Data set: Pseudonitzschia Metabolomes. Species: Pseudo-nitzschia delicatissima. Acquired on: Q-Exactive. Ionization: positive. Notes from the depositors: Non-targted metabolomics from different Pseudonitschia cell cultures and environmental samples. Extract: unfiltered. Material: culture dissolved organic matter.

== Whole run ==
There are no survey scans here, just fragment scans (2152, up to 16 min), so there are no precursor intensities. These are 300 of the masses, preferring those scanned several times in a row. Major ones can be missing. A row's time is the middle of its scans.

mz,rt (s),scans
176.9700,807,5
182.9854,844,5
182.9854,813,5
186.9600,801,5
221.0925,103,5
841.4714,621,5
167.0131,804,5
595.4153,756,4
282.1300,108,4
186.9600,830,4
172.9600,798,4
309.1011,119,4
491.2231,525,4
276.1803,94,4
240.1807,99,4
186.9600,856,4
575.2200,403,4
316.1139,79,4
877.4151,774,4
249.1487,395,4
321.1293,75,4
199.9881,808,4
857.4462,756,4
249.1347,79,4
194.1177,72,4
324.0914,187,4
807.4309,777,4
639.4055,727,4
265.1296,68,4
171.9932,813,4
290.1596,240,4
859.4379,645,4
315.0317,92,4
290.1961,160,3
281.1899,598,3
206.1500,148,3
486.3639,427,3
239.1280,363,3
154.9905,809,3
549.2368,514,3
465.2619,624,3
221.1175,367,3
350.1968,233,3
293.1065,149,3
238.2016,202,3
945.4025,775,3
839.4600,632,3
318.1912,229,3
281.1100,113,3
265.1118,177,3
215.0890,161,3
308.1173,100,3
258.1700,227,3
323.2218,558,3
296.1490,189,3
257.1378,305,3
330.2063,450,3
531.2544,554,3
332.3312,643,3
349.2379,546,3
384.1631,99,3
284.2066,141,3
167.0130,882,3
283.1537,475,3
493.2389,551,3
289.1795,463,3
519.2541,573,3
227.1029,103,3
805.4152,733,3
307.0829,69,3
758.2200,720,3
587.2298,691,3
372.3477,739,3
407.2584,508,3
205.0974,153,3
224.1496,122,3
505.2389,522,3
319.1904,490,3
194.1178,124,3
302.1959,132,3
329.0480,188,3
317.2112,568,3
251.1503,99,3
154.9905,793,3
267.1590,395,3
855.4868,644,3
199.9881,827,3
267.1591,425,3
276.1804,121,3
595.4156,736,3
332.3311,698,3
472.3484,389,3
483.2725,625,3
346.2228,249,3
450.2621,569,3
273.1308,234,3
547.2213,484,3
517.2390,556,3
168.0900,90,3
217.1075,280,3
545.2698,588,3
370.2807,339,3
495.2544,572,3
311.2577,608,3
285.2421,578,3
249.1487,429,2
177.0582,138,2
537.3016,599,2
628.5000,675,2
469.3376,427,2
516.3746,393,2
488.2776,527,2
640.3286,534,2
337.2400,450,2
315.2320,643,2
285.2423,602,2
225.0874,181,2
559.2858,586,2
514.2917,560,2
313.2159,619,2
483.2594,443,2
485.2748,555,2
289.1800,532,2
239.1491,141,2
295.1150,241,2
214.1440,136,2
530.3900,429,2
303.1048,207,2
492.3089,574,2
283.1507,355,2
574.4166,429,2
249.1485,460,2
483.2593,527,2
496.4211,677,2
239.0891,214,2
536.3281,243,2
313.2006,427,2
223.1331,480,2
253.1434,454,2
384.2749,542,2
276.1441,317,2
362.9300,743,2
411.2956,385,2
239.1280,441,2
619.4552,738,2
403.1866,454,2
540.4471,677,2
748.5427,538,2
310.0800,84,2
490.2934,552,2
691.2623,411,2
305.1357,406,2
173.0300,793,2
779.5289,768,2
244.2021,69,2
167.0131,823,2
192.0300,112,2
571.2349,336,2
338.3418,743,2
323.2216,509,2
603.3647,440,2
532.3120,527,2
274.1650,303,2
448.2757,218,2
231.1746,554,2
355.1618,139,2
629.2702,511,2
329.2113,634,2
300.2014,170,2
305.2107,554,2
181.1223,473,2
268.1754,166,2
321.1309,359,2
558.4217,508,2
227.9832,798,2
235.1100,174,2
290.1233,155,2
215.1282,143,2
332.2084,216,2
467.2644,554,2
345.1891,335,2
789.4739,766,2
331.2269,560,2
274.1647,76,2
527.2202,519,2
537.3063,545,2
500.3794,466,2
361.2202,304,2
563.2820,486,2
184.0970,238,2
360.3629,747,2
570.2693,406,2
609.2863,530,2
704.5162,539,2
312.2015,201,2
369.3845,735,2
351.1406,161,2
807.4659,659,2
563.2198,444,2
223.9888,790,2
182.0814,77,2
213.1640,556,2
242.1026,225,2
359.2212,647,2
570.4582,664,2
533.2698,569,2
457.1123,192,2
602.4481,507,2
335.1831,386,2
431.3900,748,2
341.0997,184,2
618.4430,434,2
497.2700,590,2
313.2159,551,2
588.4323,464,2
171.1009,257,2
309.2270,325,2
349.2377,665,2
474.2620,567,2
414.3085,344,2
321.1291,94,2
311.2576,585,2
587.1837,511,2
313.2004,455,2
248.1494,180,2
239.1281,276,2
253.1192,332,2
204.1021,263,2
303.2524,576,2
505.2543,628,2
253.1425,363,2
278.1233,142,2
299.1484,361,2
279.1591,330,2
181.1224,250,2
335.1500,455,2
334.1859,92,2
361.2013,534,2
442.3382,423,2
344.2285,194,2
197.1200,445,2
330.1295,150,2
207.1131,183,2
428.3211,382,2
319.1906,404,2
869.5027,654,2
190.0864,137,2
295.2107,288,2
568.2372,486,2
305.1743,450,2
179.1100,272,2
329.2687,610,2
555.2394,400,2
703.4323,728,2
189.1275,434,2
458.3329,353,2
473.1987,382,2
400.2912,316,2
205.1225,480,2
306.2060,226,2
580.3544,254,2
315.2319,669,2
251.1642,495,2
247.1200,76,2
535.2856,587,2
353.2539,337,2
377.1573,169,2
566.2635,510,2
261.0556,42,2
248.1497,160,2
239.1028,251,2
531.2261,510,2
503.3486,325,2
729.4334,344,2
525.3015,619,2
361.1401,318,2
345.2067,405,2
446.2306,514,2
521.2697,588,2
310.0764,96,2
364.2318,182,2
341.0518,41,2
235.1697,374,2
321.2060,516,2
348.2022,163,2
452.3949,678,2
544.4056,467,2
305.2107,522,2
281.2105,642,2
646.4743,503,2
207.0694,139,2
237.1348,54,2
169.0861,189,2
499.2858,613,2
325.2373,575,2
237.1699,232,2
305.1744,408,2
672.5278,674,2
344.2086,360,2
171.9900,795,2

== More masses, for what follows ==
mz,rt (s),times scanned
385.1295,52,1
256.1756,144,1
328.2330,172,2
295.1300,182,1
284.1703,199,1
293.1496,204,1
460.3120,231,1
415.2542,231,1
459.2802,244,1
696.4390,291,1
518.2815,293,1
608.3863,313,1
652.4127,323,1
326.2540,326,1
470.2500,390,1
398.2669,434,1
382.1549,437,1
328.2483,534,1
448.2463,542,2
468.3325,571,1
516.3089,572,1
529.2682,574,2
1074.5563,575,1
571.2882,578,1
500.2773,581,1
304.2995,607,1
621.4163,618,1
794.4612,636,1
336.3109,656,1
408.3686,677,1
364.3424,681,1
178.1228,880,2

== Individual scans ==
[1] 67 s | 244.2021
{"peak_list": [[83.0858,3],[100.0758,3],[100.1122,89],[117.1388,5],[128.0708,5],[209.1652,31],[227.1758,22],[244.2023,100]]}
[M+H]+ of C12H25N3O2; best candidate, uncertain: N'-(6-aminohexyl)hexanediamide, NCCCCCCNC(=O)CCCCC(N)=O.
Assigned peaks: 244.2023 = C12H26N3O2+ precursor | 227.1758 = C12H23N2O2+ | 209.1652 = C12H21N2O+ | 128.0708 = C6H10NO2+ | 117.1388 = C6H17N2+ | 100.1122 = C6H14N+
Ranked candidates for C12H25N3O2 [M+H]+: N'-(6-aminohexyl)hexanediamide, NCCCCCCNC(=O)CCCCC(N)=O 0.52 | not listed 0.48

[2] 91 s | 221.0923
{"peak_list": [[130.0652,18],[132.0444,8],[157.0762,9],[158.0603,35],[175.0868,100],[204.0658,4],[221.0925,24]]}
[M+H]+ of C11H12N2O3; best candidate, uncertain: Oxindolylalanine, NC(CC1C(=O)Nc2ccccc21)C(=O)O.
Assigned peaks: 221.0925 = C11H13N2O3+ precursor | 175.0868 = C10H11N2O+ | 158.0603 = C10H8NO+ | 157.0762 = C10H9N2+ | 132.0444 = C8H6NO+ | 130.0652 = C9H8N+
Ranked candidates for C11H12N2O3 [M+H]+: Oxindolylalanine, NC(CC1C(=O)Nc2ccccc21)C(=O)O 0.64 | O=C(O)C1CC2c3ccccc3NOC2N1 0.04 | 2-(3-amino-2-oxo-3,4-dihydro-1H-quinolin-4-yl)acetic acid, NC1C(=O)Nc2ccccc2C1CC(=O)O 0.04 | O=C(O)C1CC2(O)c3ccccc3NC2N1 0.03 | not listed 0.25

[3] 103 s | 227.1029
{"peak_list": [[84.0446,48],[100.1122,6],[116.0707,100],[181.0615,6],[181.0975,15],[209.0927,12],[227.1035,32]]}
Level 3: C10H14N2O4 | [M+H]+ | PyroGlu-Pro or isomer | O=C1CCC(C(=O)N2CCCC2C(=O)O)N1.
Assigned peaks: 227.1035 = C10H15N2O4+ precursor | 209.0927 = C10H13N2O3+ | 181.0975 = C9H13N2O2+ | 116.0707 = C5H10NO2+ | 84.0446 = C4H6NO+

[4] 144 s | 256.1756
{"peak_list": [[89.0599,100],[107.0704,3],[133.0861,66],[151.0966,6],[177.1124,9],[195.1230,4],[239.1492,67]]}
[M+NH4]+ of C10H22O6: pentaethylene glycol, OCCOCCOCCOCCOCCO.
Assigned peaks: 239.1492 = C10H23O6+ | 195.1230 = C8H19O5+ (*OCCOCCOCCOCCO) | 177.1124 = C8H17O4+ (*CCOCCOCCOCCO) | 151.0966 = C6H15O4+ (*OCCOCCOCCO) | 133.0861 = C6H13O3+ (*CCOCCOCCO) | 89.0599 = C4H9O2+ (*CCOCCO)
Ranked candidates for C10H22O6 [M+NH4]+: pentaethylene glycol, OCCOCCOCCOCCOCCO 0.91 | not listed 0.09

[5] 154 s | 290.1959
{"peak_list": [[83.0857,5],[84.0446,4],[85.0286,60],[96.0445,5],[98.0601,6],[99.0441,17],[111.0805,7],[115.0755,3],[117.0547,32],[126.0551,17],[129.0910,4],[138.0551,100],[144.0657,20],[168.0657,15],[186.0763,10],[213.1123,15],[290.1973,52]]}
[M+H]+ of CAR 7:0;O, C14H27NO5 (rule-based lipid annotation).
Assigned peaks: 290.1973 = C14H28NO5+ precursor | 213.1123 = C11H17O4+ | 144.0657 = C6H10NO3+ | 138.0551 = C7H8NO2+ | 129.0910 = C7H13O2+ | 126.0551 = C6H8NO2+ | 117.0547 = C5H9O3+ | 111.0805 = C7H11O+ | 99.0441 = C5H7O2+ | 98.0601 = C5H8NO+ | 96.0445 = C5H6NO+ | 85.0286 = C4H5O2+ | 84.0446 = C4H6NO+ | 83.0857 = C6H11+

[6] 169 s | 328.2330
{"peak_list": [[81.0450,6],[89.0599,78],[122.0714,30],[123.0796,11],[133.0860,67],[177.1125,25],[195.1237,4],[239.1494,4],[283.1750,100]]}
[M+NH4]+ of C14H30O7; best candidate, uncertain: CCOCCOCCOCCOCCOCCOCCO. Likely class: Organooxygen compounds.
Assigned peaks: 283.1750 = C12H27O7+ | 239.1494 = C10H23O6+ | 195.1237 = C8H19O5+ | 177.1125 = C8H17O4+ | 133.0860 = C6H13O3+ | 89.0599 = C4H9O2+
Ranked candidates for C14H30O7 [M+NH4]+: CCOCCOCCOCCOCCOCCOCCO 0.62 | not listed 0.38

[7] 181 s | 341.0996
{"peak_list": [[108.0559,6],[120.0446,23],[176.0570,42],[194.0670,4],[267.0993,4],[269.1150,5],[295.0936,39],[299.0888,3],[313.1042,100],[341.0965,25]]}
[M+H]+ of C15H12N6O4; best candidate, uncertain: Nc1nc2ncc(CN(C=O)c3ccc(C(=O)O)cc3)nc2c(=O)[nH]1.
Assigned peaks: 341.0965 = C15H13N6O4+ precursor | 313.1042 = C14H13N6O3+ | 295.0936 = C14H11N6O2+ | 269.1150 = C13H13N6O+ | 176.0570 = C7H6N5O+ | 120.0446 = C7H6NO+ | 108.0559 = C5H6N3+
Ranked candidates for C15H12N6O4 [M+H]+: Nc1nc2ncc(CN(C=O)c3ccc(C(=O)O)cc3)nc2c(=O)[nH]1 0.55 | Nc1nc2ncc(CNc3ccc(C(=O)C(=O)O)cc3)nc2c(=O)[nH]1 0.05 | not listed 0.40

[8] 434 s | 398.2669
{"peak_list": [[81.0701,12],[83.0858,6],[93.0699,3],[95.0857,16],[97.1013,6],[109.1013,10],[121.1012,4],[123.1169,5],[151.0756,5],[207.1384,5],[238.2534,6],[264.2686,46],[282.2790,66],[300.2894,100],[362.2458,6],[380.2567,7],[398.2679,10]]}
Probably SPBP 18:0;O3, C18H40NO6P, as [M+H]+.
Assigned peaks: 398.2679 = C18H41NO6P+ precursor | 380.2567 = C18H39NO5P+ | 362.2458 = C18H37NO4P+ | 300.2894 = C18H38NO2+ | 238.2534 = C16H32N+ | 207.1384 = C13H19O2+ | 151.0756 = C9H11O2+ | 123.1169 = C9H15+ | 121.1012 = C9H13+ | 109.1013 = C8H13+ | 97.1013 = C7H13+ | 95.0857 = C7H11+ | 83.0858 = C6H11+ | 81.0701 = C6H9+

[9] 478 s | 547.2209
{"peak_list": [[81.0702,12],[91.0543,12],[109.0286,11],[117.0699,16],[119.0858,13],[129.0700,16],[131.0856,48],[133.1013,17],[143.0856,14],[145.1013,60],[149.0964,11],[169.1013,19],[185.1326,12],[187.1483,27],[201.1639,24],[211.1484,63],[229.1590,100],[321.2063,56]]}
Tentatively the lipid SQMG 16:5 (C25H38O11S, [M+H]+).
Assigned peaks: 321.2063 = C19H29O4+ | 229.1590 = C16H21O+ | 211.1484 = C16H19+ | 201.1639 = C15H21+ | 187.1483 = C14H19+ | 185.1326 = C14H17+ | 169.1013 = C13H13+ | 149.0964 = C10H13O+ | 145.1013 = C11H13+ | 143.0856 = C11H11+ | 133.1013 = C10H13+ | 131.0856 = C10H11+ | 129.0700 = C10H9+ | 119.0858 = C9H11+ | 117.0699 = C9H9+ | 109.0286 = C6H5O2+ | 91.0543 = C7H7+ | 81.0702 = C6H9+

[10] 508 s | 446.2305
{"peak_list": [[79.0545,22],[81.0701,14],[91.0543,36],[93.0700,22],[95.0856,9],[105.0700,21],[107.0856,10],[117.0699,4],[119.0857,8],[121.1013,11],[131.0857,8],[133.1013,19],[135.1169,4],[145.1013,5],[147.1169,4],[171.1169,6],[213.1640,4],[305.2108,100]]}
Lipid: LPE 16:4 (C21H36NO7P, [M+H]+).
Assigned peaks: 305.2108 = C19H29O3+ | 213.1640 = C16H21+ | 171.1169 = C13H15+ | 145.1013 = C11H13+ | 135.1169 = C10H15+ | 133.1013 = C10H13+ | 131.0857 = C10H11+ | 121.1013 = C9H13+ | 119.0857 = C9H11+ | 107.0856 = C8H11+ | 105.0700 = C8H9+ | 95.0856 = C7H11+ | 93.0700 = C7H9+ | 91.0543 = C7H7+ | 81.0701 = C6H9+ | 79.0545 = C6H7+

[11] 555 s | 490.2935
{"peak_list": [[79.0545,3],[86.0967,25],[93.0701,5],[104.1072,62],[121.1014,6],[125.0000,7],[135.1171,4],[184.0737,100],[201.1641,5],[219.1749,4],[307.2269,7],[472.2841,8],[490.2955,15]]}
lysophosphatidylcholine; LPC 16:3; C24H44NO7P; [M+H]+.
Assigned peaks: 490.2955 = C24H45NO7P+ precursor | 472.2841 = C24H43NO6P+ | 307.2269 = C19H31O3+ | 219.1749 = C15H23O+ | 201.1641 = C15H21+ | 184.0737 = C5H15NO4P+ | 135.1171 = C10H15+ | 125.0000 = C2H6O4P+ | 121.1014 = C9H13+ | 104.1072 = C5H14NO+ | 93.0701 = C7H9+ | 86.0967 = C5H12N+

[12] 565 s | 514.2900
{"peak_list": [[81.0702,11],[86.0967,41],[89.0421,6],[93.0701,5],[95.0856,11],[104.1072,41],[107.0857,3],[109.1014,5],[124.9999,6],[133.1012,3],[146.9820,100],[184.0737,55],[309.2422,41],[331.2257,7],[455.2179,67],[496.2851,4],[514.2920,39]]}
[M+Na]+ of LPC 16:2, C24H46NO7P.
Assigned peaks: 514.2920 = C24H46NNaO7P+ precursor | 455.2179 = C21H37NaO7P+ | 331.2257 = C19H32NaO3+ | 309.2422 = C19H33O3+ | 146.9820 = C2H5NaO4P+ | 109.1014 = C8H13+ | 104.1072 = C5H14NO+ | 95.0856 = C7H11+ | 93.0701 = C7H9+ | 86.0967 = C5H12N+ | 81.0702 = C6H9+

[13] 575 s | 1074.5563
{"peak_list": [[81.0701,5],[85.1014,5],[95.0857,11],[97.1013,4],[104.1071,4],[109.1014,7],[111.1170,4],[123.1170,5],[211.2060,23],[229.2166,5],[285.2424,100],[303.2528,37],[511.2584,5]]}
Probably SQMG 14:0, C23H44O11S, as [2M+NH4]+. This ion alone may not settle the call.
Assigned peaks: 511.2584 = C23H43O10S+ | 303.2528 = C17H35O4+ | 285.2424 = C17H33O3+ | 229.2166 = C14H29O2+ | 211.2060 = C14H27O+ | 123.1170 = C9H15+ | 109.1014 = C8H13+ | 95.0857 = C7H11+ | 85.1014 = C6H13+ | 81.0701 = C6H9+

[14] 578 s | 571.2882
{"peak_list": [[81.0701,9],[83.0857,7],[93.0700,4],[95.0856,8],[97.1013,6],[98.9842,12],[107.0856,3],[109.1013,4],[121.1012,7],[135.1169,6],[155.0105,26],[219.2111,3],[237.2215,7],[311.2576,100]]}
Tentatively the lipid LPI 16:1 (C25H47O12P, [M+H]+).
Assigned peaks: 311.2576 = C19H35O3+ | 237.2215 = C16H29O+ | 155.0105 = C3H8O5P+ | 135.1169 = C10H15+ | 121.1012 = C9H13+ | 98.9842 = H4O4P+ | 97.1013 = C7H13+ | 95.0856 = C7H11+ | 83.0857 = C6H11+ | 81.0701 = C6H9+

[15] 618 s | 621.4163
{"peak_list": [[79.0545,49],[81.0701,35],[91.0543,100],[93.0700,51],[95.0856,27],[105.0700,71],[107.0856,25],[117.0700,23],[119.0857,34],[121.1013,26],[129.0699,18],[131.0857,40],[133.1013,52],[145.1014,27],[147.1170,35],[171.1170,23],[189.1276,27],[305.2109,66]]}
Tentatively CCCCCCCCCCOCCOCCOCCOCCOCCOCCOCCOCCOCCOCCO or a related isomer (C30H62O11, [M+Na]+). This ion alone may not settle the call.
Assigned peaks: 305.2109 = C19H29O3+ | 189.1276 = C13H17O+ | 171.1170 = C13H15+ | 147.1170 = C11H15+ | 145.1014 = C11H13+ | 133.1013 = C10H13+ | 131.0857 = C10H11+ | 129.0699 = C10H9+ | 121.1013 = C9H13+ | 119.0857 = C9H11+ | 117.0700 = C9H9+ | 107.0856 = C8H11+ | 105.0700 = C8H9+ | 95.0856 = C7H11+ | 93.0700 = C7H9+ | 91.0543 = C7H7+ | 81.0701 = C6H9+ | 79.0545 = C6H7+

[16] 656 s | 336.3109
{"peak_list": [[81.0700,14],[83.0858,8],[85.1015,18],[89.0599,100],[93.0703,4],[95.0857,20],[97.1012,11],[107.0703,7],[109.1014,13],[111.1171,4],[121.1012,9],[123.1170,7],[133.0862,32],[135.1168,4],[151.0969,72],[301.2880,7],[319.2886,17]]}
Likely Triethylene Glycol Monododecyl Ether, CCCCCCCCCCCCOCCOCCOCCO or a close isomer (C18H38O4, [M+NH4]+).
Assigned peaks: 151.0969 = C6H15O4+ | 123.1170 = C9H15+ | 121.1012 = C9H13+ | 109.1014 = C8H13+ | 107.0703 = C4H11O3+ | 97.1012 = C7H13+ | 95.0857 = C7H11+ | 85.1015 = C6H13+ | 83.0858 = C6H11+ | 81.0700 = C6H9+

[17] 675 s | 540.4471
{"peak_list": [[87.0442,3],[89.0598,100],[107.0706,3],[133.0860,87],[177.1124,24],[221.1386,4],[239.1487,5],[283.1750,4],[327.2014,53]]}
Tentatively CCCCCCCCCCCCCCOCCOCCOCCOCCOCCOCCOCCO or a related isomer (C28H58O8, [M+NH4]+). Likely class: Organooxygen compounds.
Assigned peaks: 327.2014 = C14H31O8+ | 239.1487 = C10H23O6+

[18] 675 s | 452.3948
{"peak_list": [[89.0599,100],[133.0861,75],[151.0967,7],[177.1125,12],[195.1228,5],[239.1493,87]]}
Likely CCCCCCCCCCCCCCOCCOCCOCCOCCOCCO or a close isomer (C24H50O6, [M+NH4]+).
Assigned peaks: 239.1493 = C10H23O6+ | 195.1228 = C8H19O5+ | 151.0967 = C6H15O4+

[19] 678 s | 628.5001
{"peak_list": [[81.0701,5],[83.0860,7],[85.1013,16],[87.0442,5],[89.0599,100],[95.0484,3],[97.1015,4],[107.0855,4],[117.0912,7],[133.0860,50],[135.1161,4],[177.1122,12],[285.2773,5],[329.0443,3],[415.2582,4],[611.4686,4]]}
Tentatively CCCCCCCCCCCCCCOCCOCCOCCOCCOCCOCCOCCOCCOCCO or a related isomer (C32H66O10, [M+NH4]+). Likely class: Organooxygen compounds.
Assigned peaks: 177.1122 = C8H17O4+ | 133.0860 = C6H13O3+ | 117.0912 = C6H13O2+ | 89.0599 = C4H9O2+ | 87.0442 = C4H7O2+ | 85.1013 = C6H13+ | 83.0860 = C6H11+ | 81.0701 = C6H9+

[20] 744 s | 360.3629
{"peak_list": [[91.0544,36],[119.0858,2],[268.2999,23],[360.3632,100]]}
Cetalkonium, CCCCCCCCCCCCCCCC[N+](C)(C)Cc1ccccc1 or a close isomer (C25H46N, [M]+).
Assigned peaks: 360.3632 = C25H46N+ precursor | 268.2999 = C18H38N+ | 119.0858 = C9H11+ | 91.0544 = C7H7+

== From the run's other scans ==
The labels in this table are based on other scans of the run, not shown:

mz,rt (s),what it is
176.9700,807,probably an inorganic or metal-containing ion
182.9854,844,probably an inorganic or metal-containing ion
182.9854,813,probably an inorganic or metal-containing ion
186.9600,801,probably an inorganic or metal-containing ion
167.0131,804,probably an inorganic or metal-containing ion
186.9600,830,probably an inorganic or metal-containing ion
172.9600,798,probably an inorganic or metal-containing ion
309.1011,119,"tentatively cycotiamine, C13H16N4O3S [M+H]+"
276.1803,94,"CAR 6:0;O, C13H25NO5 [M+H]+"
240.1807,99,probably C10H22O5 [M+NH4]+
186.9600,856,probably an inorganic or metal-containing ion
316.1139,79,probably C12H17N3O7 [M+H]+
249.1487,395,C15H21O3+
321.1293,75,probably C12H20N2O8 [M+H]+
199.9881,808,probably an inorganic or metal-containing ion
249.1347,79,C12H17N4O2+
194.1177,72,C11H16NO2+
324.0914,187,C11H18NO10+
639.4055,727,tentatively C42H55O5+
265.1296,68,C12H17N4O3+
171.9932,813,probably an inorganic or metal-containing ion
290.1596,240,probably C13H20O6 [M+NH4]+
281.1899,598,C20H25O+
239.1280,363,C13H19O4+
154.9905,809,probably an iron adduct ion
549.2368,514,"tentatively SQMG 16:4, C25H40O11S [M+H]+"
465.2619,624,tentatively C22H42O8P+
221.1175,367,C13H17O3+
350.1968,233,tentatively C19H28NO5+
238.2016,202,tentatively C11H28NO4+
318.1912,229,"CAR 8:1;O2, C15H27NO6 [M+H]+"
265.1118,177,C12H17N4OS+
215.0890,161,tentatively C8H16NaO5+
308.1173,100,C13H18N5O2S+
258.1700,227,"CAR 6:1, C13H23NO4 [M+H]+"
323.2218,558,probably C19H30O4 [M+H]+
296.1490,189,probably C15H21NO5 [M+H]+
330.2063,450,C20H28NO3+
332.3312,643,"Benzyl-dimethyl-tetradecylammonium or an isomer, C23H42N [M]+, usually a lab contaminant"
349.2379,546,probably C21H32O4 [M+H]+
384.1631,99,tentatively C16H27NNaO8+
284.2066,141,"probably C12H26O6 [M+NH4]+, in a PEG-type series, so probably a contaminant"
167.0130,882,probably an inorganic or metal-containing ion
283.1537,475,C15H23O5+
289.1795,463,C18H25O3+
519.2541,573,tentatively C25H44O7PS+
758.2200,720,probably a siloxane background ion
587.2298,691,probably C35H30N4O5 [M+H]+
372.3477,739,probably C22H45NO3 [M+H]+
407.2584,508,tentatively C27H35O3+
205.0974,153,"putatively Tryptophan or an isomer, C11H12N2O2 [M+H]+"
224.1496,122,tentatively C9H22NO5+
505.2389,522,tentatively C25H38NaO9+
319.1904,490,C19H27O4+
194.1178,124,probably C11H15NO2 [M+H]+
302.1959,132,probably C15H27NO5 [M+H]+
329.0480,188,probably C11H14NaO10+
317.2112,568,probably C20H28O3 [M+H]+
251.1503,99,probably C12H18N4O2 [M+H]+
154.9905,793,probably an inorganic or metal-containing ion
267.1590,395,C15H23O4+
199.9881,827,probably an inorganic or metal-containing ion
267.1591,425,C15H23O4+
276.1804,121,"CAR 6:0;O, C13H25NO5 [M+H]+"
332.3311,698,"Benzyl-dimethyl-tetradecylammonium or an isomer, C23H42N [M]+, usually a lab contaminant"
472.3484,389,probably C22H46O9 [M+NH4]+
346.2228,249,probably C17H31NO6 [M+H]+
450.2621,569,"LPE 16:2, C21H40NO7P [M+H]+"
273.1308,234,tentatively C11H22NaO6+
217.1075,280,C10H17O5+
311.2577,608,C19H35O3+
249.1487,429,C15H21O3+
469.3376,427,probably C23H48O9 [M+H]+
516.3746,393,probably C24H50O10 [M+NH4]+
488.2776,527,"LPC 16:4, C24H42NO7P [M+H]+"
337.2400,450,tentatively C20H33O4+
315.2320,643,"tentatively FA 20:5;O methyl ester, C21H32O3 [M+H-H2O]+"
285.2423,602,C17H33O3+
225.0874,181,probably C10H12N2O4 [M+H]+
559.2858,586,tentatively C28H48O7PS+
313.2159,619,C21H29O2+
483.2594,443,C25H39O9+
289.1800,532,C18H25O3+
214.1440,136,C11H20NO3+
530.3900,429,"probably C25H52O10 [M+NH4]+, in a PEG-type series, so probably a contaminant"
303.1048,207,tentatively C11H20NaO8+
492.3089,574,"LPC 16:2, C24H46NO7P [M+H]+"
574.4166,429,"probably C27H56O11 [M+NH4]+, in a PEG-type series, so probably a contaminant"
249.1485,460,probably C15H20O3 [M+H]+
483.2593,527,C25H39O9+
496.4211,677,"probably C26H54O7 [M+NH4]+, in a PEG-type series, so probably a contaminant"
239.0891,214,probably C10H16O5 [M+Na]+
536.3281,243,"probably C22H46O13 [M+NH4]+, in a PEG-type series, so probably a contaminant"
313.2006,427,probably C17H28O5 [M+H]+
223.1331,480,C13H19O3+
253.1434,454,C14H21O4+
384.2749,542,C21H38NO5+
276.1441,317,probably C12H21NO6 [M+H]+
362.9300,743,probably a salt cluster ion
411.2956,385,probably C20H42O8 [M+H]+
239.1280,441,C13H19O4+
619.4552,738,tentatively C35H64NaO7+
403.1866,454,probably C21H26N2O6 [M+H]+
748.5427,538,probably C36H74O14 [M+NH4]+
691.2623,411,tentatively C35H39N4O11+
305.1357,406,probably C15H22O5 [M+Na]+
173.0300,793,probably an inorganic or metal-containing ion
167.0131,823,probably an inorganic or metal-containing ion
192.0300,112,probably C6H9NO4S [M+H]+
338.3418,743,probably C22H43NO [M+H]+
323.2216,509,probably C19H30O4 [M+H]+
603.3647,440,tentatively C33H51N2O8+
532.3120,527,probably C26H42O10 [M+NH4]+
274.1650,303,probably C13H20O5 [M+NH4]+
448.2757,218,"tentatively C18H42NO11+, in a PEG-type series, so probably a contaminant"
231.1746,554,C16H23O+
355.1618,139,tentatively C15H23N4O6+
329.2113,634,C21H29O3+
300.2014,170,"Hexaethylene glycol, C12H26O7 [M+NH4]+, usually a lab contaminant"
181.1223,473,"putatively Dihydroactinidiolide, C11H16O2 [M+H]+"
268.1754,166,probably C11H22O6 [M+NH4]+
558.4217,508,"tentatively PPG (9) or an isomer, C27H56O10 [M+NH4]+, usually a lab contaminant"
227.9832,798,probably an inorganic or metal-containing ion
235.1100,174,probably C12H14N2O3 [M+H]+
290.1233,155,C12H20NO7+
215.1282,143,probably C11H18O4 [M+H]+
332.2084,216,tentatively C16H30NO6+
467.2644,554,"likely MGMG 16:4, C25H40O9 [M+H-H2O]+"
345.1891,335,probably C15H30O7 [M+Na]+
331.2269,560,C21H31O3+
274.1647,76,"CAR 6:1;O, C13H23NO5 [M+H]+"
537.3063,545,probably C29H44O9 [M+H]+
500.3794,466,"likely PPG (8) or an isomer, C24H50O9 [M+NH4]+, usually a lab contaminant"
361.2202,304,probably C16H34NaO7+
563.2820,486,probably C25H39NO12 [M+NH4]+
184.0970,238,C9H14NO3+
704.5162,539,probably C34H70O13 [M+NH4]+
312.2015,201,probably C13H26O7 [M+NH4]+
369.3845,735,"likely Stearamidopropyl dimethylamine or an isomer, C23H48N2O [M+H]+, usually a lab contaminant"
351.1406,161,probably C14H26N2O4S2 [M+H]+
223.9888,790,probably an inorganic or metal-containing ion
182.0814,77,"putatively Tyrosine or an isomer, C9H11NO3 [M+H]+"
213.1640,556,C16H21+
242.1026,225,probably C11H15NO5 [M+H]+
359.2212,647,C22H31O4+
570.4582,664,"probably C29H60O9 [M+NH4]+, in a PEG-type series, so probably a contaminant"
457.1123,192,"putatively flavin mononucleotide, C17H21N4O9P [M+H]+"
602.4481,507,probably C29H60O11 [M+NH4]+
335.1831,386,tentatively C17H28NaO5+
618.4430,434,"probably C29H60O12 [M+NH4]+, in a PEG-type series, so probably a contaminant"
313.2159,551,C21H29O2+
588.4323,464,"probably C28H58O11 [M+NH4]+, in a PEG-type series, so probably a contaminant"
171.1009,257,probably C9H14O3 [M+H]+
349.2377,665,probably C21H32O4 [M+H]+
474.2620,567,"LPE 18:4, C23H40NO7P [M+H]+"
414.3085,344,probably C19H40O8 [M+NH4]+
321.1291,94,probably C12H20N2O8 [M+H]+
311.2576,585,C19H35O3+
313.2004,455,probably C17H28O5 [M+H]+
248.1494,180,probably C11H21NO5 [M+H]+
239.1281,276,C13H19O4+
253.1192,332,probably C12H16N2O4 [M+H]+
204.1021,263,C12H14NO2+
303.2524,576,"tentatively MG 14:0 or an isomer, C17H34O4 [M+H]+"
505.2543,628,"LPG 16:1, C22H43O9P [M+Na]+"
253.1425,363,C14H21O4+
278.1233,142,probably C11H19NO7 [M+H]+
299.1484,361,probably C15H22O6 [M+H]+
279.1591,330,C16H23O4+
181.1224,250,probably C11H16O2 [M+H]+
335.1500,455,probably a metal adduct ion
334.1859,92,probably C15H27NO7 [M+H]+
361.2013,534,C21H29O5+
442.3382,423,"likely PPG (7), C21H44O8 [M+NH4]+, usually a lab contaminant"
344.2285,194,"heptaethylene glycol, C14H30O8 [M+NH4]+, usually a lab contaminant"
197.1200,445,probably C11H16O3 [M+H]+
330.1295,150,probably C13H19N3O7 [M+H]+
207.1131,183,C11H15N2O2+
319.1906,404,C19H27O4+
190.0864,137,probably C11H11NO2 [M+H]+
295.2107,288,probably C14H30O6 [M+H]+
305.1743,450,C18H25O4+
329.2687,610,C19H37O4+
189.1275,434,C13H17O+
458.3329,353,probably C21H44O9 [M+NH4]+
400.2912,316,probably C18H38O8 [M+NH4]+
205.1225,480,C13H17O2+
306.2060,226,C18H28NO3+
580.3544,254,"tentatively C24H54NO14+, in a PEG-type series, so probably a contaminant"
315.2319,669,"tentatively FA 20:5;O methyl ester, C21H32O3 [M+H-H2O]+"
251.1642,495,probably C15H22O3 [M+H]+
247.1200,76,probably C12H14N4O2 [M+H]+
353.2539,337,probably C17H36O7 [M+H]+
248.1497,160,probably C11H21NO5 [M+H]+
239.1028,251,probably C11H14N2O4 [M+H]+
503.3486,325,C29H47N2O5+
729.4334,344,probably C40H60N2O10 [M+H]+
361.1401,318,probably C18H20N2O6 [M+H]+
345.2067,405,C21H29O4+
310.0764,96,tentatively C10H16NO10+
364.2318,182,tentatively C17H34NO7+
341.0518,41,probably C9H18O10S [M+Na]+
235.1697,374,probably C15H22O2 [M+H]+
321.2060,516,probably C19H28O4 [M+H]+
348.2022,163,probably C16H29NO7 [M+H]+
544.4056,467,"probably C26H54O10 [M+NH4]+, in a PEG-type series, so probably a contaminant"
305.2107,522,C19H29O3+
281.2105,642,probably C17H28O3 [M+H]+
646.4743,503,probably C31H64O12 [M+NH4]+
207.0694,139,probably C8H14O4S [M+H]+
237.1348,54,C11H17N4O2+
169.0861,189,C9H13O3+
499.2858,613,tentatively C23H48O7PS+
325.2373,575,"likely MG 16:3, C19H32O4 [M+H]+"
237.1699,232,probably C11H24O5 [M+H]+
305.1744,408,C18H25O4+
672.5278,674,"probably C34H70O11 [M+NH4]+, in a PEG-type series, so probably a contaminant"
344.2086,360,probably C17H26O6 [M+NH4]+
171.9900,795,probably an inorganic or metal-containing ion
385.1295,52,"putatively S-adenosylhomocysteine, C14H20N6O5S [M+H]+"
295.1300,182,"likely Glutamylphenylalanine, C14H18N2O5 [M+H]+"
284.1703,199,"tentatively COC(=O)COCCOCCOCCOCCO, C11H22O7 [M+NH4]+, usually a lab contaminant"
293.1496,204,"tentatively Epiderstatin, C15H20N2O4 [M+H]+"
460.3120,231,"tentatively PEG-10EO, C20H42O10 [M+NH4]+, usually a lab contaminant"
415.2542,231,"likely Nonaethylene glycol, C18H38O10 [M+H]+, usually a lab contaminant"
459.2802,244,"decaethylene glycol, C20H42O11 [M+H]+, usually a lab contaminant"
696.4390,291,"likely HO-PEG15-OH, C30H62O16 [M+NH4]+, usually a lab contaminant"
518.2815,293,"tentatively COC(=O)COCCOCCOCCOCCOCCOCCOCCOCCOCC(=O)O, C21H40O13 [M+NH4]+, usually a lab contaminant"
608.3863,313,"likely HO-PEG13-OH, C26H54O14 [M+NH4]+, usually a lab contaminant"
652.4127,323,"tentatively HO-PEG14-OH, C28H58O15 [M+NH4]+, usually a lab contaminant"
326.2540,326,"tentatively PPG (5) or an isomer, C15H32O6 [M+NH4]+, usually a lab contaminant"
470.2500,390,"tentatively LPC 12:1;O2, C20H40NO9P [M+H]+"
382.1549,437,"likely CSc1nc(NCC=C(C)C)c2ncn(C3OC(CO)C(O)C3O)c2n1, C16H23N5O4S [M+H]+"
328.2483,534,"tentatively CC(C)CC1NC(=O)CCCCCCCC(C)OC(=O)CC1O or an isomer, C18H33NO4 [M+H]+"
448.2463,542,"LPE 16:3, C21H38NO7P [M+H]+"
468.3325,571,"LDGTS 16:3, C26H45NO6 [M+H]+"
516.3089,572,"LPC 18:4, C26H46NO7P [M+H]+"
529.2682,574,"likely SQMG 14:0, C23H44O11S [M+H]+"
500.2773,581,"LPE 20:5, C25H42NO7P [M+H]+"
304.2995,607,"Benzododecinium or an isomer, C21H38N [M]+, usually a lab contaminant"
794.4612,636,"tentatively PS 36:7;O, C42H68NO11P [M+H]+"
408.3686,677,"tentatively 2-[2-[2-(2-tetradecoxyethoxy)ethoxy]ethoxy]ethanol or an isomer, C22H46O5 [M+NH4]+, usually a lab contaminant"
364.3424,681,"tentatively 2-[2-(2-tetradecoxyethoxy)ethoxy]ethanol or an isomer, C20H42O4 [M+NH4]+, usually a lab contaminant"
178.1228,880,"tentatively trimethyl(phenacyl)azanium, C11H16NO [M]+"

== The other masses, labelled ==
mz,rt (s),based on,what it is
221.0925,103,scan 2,"tentatively Oxindolylalanine, C11H12N2O3 [M+H]+"
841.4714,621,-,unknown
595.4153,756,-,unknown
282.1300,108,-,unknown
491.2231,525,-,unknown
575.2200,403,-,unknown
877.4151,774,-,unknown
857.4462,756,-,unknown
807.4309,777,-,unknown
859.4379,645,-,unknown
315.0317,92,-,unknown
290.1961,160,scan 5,"CAR 7:0;O, C14H27NO5 [M+H]+"
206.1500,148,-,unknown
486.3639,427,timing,probably [M+NH4]+ of the molecule that gives 469.3376 (C23H48O9)
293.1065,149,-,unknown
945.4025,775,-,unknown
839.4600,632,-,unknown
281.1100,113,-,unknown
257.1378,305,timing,probably [M+H]+ of the molecule that gives 274.1650 (C13H20O5)
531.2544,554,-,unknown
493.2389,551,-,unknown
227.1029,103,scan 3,"tentatively PyroGlu-Pro or an isomer, C10H14N2O4 [M+H]+"
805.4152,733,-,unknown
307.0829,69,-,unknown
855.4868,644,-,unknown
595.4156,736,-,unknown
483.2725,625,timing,probably [M+H]+ of the molecule that gives 505.2543 (LPG 16:1)
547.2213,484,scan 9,"tentatively SQMG 16:5, C25H38O11S [M+H]+"
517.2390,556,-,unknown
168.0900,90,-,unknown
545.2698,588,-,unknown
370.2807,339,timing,probably [M+NH4]+ of the molecule that gives 353.2539 (C17H36O7)
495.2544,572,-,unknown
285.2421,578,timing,probably [M+H-H2O]+ of the molecule that gives 303.2524 (tentatively MG 14:0 or an isomer)
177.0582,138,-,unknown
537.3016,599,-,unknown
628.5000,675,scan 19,"tentatively CCCCCCCCCCCCCCOCCOCCOCCOCCOCCOCCOCCOCCOCCO or an isomer, C32H66O10 [M+NH4]+, usually a lab contaminant"
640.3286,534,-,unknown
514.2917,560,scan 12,"LPC 16:2, C24H46NO7P [M+Na]+"
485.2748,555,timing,probably [M+H]+ of the molecule that gives 467.2644 (likely MGMG 16:4)
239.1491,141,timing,"probably [M+H]+ of the molecule that gives 256.1756 (pentaethylene glycol), usually a lab contaminant"
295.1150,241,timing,probably [M+Na]+ of the molecule that gives 290.1596 (C13H20O6)
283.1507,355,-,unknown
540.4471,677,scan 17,"tentatively CCCCCCCCCCCCCCOCCOCCOCCOCCOCCOCCOCCO or an isomer, C28H58O8 [M+NH4]+, usually a lab contaminant"
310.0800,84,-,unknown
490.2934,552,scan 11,"LPC 16:3, C24H44NO7P [M+H]+"
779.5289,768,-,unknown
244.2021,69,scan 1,"tentatively N'-(6-aminohexyl)hexanediamide, C12H25N3O2 [M+H]+, usually a lab contaminant"
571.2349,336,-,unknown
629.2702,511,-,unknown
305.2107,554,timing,probably [M+H-H2O]+ of the molecule that gives 323.2218 (C19H30O4)
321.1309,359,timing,probably [M+Na]+ of the molecule that gives 299.1484 (C15H22O6)
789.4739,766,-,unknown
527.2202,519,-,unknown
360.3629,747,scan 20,"Cetalkonium or an isomer, C25H46N [M]+, usually a lab contaminant"
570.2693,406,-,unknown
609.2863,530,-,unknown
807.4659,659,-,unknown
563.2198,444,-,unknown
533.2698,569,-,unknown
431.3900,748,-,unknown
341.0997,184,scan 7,"tentatively Nc1nc2ncc(CN(C=O)c3ccc(C(=O)O)cc3)nc2c(=O)[nH]1, C15H12N6O4 [M+H]+"
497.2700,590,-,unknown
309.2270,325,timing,"probably [M+H]+ of the molecule that gives 326.2540 (tentatively PPG (5) or an isomer), usually a lab contaminant"
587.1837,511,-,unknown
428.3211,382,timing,probably [M+NH4]+ of the molecule that gives 411.2956 (C20H42O8)
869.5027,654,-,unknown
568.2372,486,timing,probably [M+Na]+ of the molecule that gives 563.2820 (C25H39NO12)
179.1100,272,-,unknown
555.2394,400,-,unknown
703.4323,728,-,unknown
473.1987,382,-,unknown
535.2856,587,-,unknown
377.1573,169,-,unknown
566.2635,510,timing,probably [M+NH4]+ of the molecule that gives 549.2368 (tentatively SQMG 16:4)
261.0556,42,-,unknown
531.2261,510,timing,probably [M+H-H2O]+ of the molecule that gives 549.2368 (tentatively SQMG 16:4)
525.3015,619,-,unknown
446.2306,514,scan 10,"LPE 16:4, C21H36NO7P [M+H]+"
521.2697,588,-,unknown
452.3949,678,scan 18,"likely CCCCCCCCCCCCCCOCCOCCOCCOCCOCCO or an isomer, C24H50O6 [M+NH4]+, usually a lab contaminant"
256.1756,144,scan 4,"pentaethylene glycol, C10H22O6 [M+NH4]+, usually a lab contaminant"
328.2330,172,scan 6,"tentatively CCOCCOCCOCCOCCOCCOCCO, C14H30O7 [M+NH4]+, usually a lab contaminant"
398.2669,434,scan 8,"likely SPBP 18:0;O3, C18H40NO6P [M+H]+"
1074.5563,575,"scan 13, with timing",probably [2M+NH4]+ of the molecule that gives 529.2682 (likely SQMG 14:0)
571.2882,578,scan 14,"tentatively LPI 16:1, C25H47O12P [M+H]+"
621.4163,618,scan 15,"tentatively CCCCCCCCCCOCCOCCOCCOCCOCCOCCOCCOCCOCCOCCO or an isomer, C30H62O11 [M+Na]+, usually a lab contaminant"
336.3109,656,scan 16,"likely Triethylene Glycol Monododecyl Ether or an isomer, C18H38O4 [M+NH4]+, usually a lab contaminant"

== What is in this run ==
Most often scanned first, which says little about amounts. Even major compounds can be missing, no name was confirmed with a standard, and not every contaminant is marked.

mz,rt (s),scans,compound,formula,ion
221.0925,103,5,tentatively Oxindolylalanine,C11H12N2O3,[M+H]+
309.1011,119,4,tentatively cycotiamine,C13H16N4O3S,[M+H]+
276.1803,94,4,CAR 6:0;O,C13H25NO5,[M+H]+
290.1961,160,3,CAR 7:0;O,C14H27NO5,[M+H]+
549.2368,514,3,tentatively SQMG 16:4,C25H40O11S,[M+H]+
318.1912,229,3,CAR 8:1;O2,C15H27NO6,[M+H]+
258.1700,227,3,CAR 6:1,C13H23NO4,[M+H]+
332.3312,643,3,"Benzyl-dimethyl-tetradecylammonium or an isomer, usually a lab contaminant",C23H42N,[M]+
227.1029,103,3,tentatively PyroGlu-Pro or an isomer,C10H14N2O4,[M+H]+
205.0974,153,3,putatively Tryptophan or an isomer,C11H12N2O2,[M+H]+
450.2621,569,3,LPE 16:2,C21H40NO7P,[M+H]+
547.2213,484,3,tentatively SQMG 16:5,C25H38O11S,[M+H]+
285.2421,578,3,tentatively MG 14:0 or an isomer,C17H34O4,probably [M+H-H2O]+
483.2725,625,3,LPG 16:1,C22H43O9P,probably [M+H]+
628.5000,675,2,"tentatively CCCCCCCCCCCCCCOCCOCCOCCOCCOCCOCCOCCOCCOCCO or an isomer, usually a lab contaminant",C32H66O10,[M+NH4]+
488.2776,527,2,LPC 16:4,C24H42NO7P,[M+H]+
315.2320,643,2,tentatively FA 20:5;O methyl ester,C21H32O3,[M+H-H2O]+
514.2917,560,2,LPC 16:2,C24H46NO7P,[M+Na]+
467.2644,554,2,likely MGMG 16:4,C25H40O9,[M+H-H2O]+
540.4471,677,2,"tentatively CCCCCCCCCCCCCCOCCOCCOCCOCCOCCOCCOCCO or an isomer, usually a lab contaminant",C28H58O8,[M+NH4]+
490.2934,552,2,LPC 16:3,C24H44NO7P,[M+H]+
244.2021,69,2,"tentatively N'-(6-aminohexyl)hexanediamide, usually a lab contaminant",C12H25N3O2,[M+H]+
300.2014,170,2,"Hexaethylene glycol, usually a lab contaminant",C12H26O7,[M+NH4]+
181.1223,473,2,putatively Dihydroactinidiolide,C11H16O2,[M+H]+
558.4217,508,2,"tentatively PPG (9) or an isomer, usually a lab contaminant",C27H56O10,[M+NH4]+
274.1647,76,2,CAR 6:1;O,C13H23NO5,[M+H]+
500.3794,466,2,"likely PPG (8) or an isomer, usually a lab contaminant",C24H50O9,[M+NH4]+
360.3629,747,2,"Cetalkonium or an isomer, usually a lab contaminant",C25H46N,[M]+
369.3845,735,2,"likely Stearamidopropyl dimethylamine or an isomer, usually a lab contaminant",C23H48N2O,[M+H]+
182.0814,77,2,putatively Tyrosine or an isomer,C9H11NO3,[M+H]+
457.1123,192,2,putatively flavin mononucleotide,C17H21N4O9P,[M+H]+
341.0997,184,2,tentatively Nc1nc2ncc(CN(C=O)c3ccc(C(=O)O)cc3)nc2c(=O)[nH]1,C15H12N6O4,[M+H]+
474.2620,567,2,LPE 18:4,C23H40NO7P,[M+H]+
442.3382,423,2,"likely PPG (7), usually a lab contaminant",C21H44O8,[M+NH4]+
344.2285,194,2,"heptaethylene glycol, usually a lab contaminant",C14H30O8,[M+NH4]+
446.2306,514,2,LPE 16:4,C21H36NO7P,[M+H]+
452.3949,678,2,"likely CCCCCCCCCCCCCCOCCOCCOCCOCCOCCO or an isomer, usually a lab contaminant",C24H50O6,[M+NH4]+
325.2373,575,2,likely MG 16:3,C19H32O4,[M+H]+
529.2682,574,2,likely SQMG 14:0,C23H44O11S,[M+H]+
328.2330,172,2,"tentatively CCOCCOCCOCCOCCOCCOCCO, usually a lab contaminant",C14H30O7,[M+NH4]+
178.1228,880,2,tentatively trimethyl(phenacyl)azanium,C11H16NO,[M]+
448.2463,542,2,LPE 16:3,C21H38NO7P,[M+H]+
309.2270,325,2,"tentatively PPG (5) or an isomer, usually a lab contaminant",C15H32O6,probably [M+H]+
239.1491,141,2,"pentaethylene glycol, usually a lab contaminant",C10H22O6,probably [M+H]+
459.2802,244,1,"decaethylene glycol, usually a lab contaminant",C20H42O11,[M+H]+
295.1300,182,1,likely Glutamylphenylalanine,C14H18N2O5,[M+H]+
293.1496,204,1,tentatively Epiderstatin,C15H20N2O4,[M+H]+
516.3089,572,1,LPC 18:4,C26H46NO7P,[M+H]+
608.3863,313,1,"likely HO-PEG13-OH, usually a lab contaminant",C26H54O14,[M+NH4]+
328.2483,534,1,tentatively CC(C)CC1NC(=O)CCCCCCCC(C)OC(=O)CC1O or an isomer,C18H33NO4,[M+H]+
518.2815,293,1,"tentatively COC(=O)COCCOCCOCCOCCOCCOCCOCCOCCOCC(=O)O, usually a lab contaminant",C21H40O13,[M+NH4]+
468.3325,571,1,LDGTS 16:3,C26H45NO6,[M+H]+
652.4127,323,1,"tentatively HO-PEG14-OH, usually a lab contaminant",C28H58O15,[M+NH4]+
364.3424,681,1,"tentatively 2-[2-(2-tetradecoxyethoxy)ethoxy]ethanol or an isomer, usually a lab contaminant",C20H42O4,[M+NH4]+
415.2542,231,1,"likely Nonaethylene glycol, usually a lab contaminant",C18H38O10,[M+H]+
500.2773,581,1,LPE 20:5,C25H42NO7P,[M+H]+
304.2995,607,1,"Benzododecinium or an isomer, usually a lab contaminant",C21H38N,[M]+
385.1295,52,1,putatively S-adenosylhomocysteine,C14H20N6O5S,[M+H]+
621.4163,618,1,"tentatively CCCCCCCCCCOCCOCCOCCOCCOCCOCCOCCOCCOCCOCCO or an isomer, usually a lab contaminant",C30H62O11,[M+Na]+
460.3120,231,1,"tentatively PEG-10EO, usually a lab contaminant",C20H42O10,[M+NH4]+
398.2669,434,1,likely SPBP 18:0;O3,C18H40NO6P,[M+H]+
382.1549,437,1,likely CSc1nc(NCC=C(C)C)c2ncn(C3OC(CO)C(O)C3O)c2n1,C16H23N5O4S,[M+H]+
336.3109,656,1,"likely Triethylene Glycol Monododecyl Ether or an isomer, usually a lab contaminant",C18H38O4,[M+NH4]+
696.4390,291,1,"likely HO-PEG15-OH, usually a lab contaminant",C30H62O16,[M+NH4]+
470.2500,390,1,tentatively LPC 12:1;O2,C20H40NO9P,[M+H]+
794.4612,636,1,tentatively PS 36:7;O,C42H68NO11P,[M+H]+
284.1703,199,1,"tentatively COC(=O)COCCOCCOCCOCCO, usually a lab contaminant",C11H22O7,[M+NH4]+
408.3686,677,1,"tentatively 2-[2-[2-(2-tetradecoxyethoxy)ethoxy]ethoxy]ethanol or an isomer, usually a lab contaminant",C22H46O5,[M+NH4]+
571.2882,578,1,tentatively LPI 16:1,C25H47O12P,[M+H]+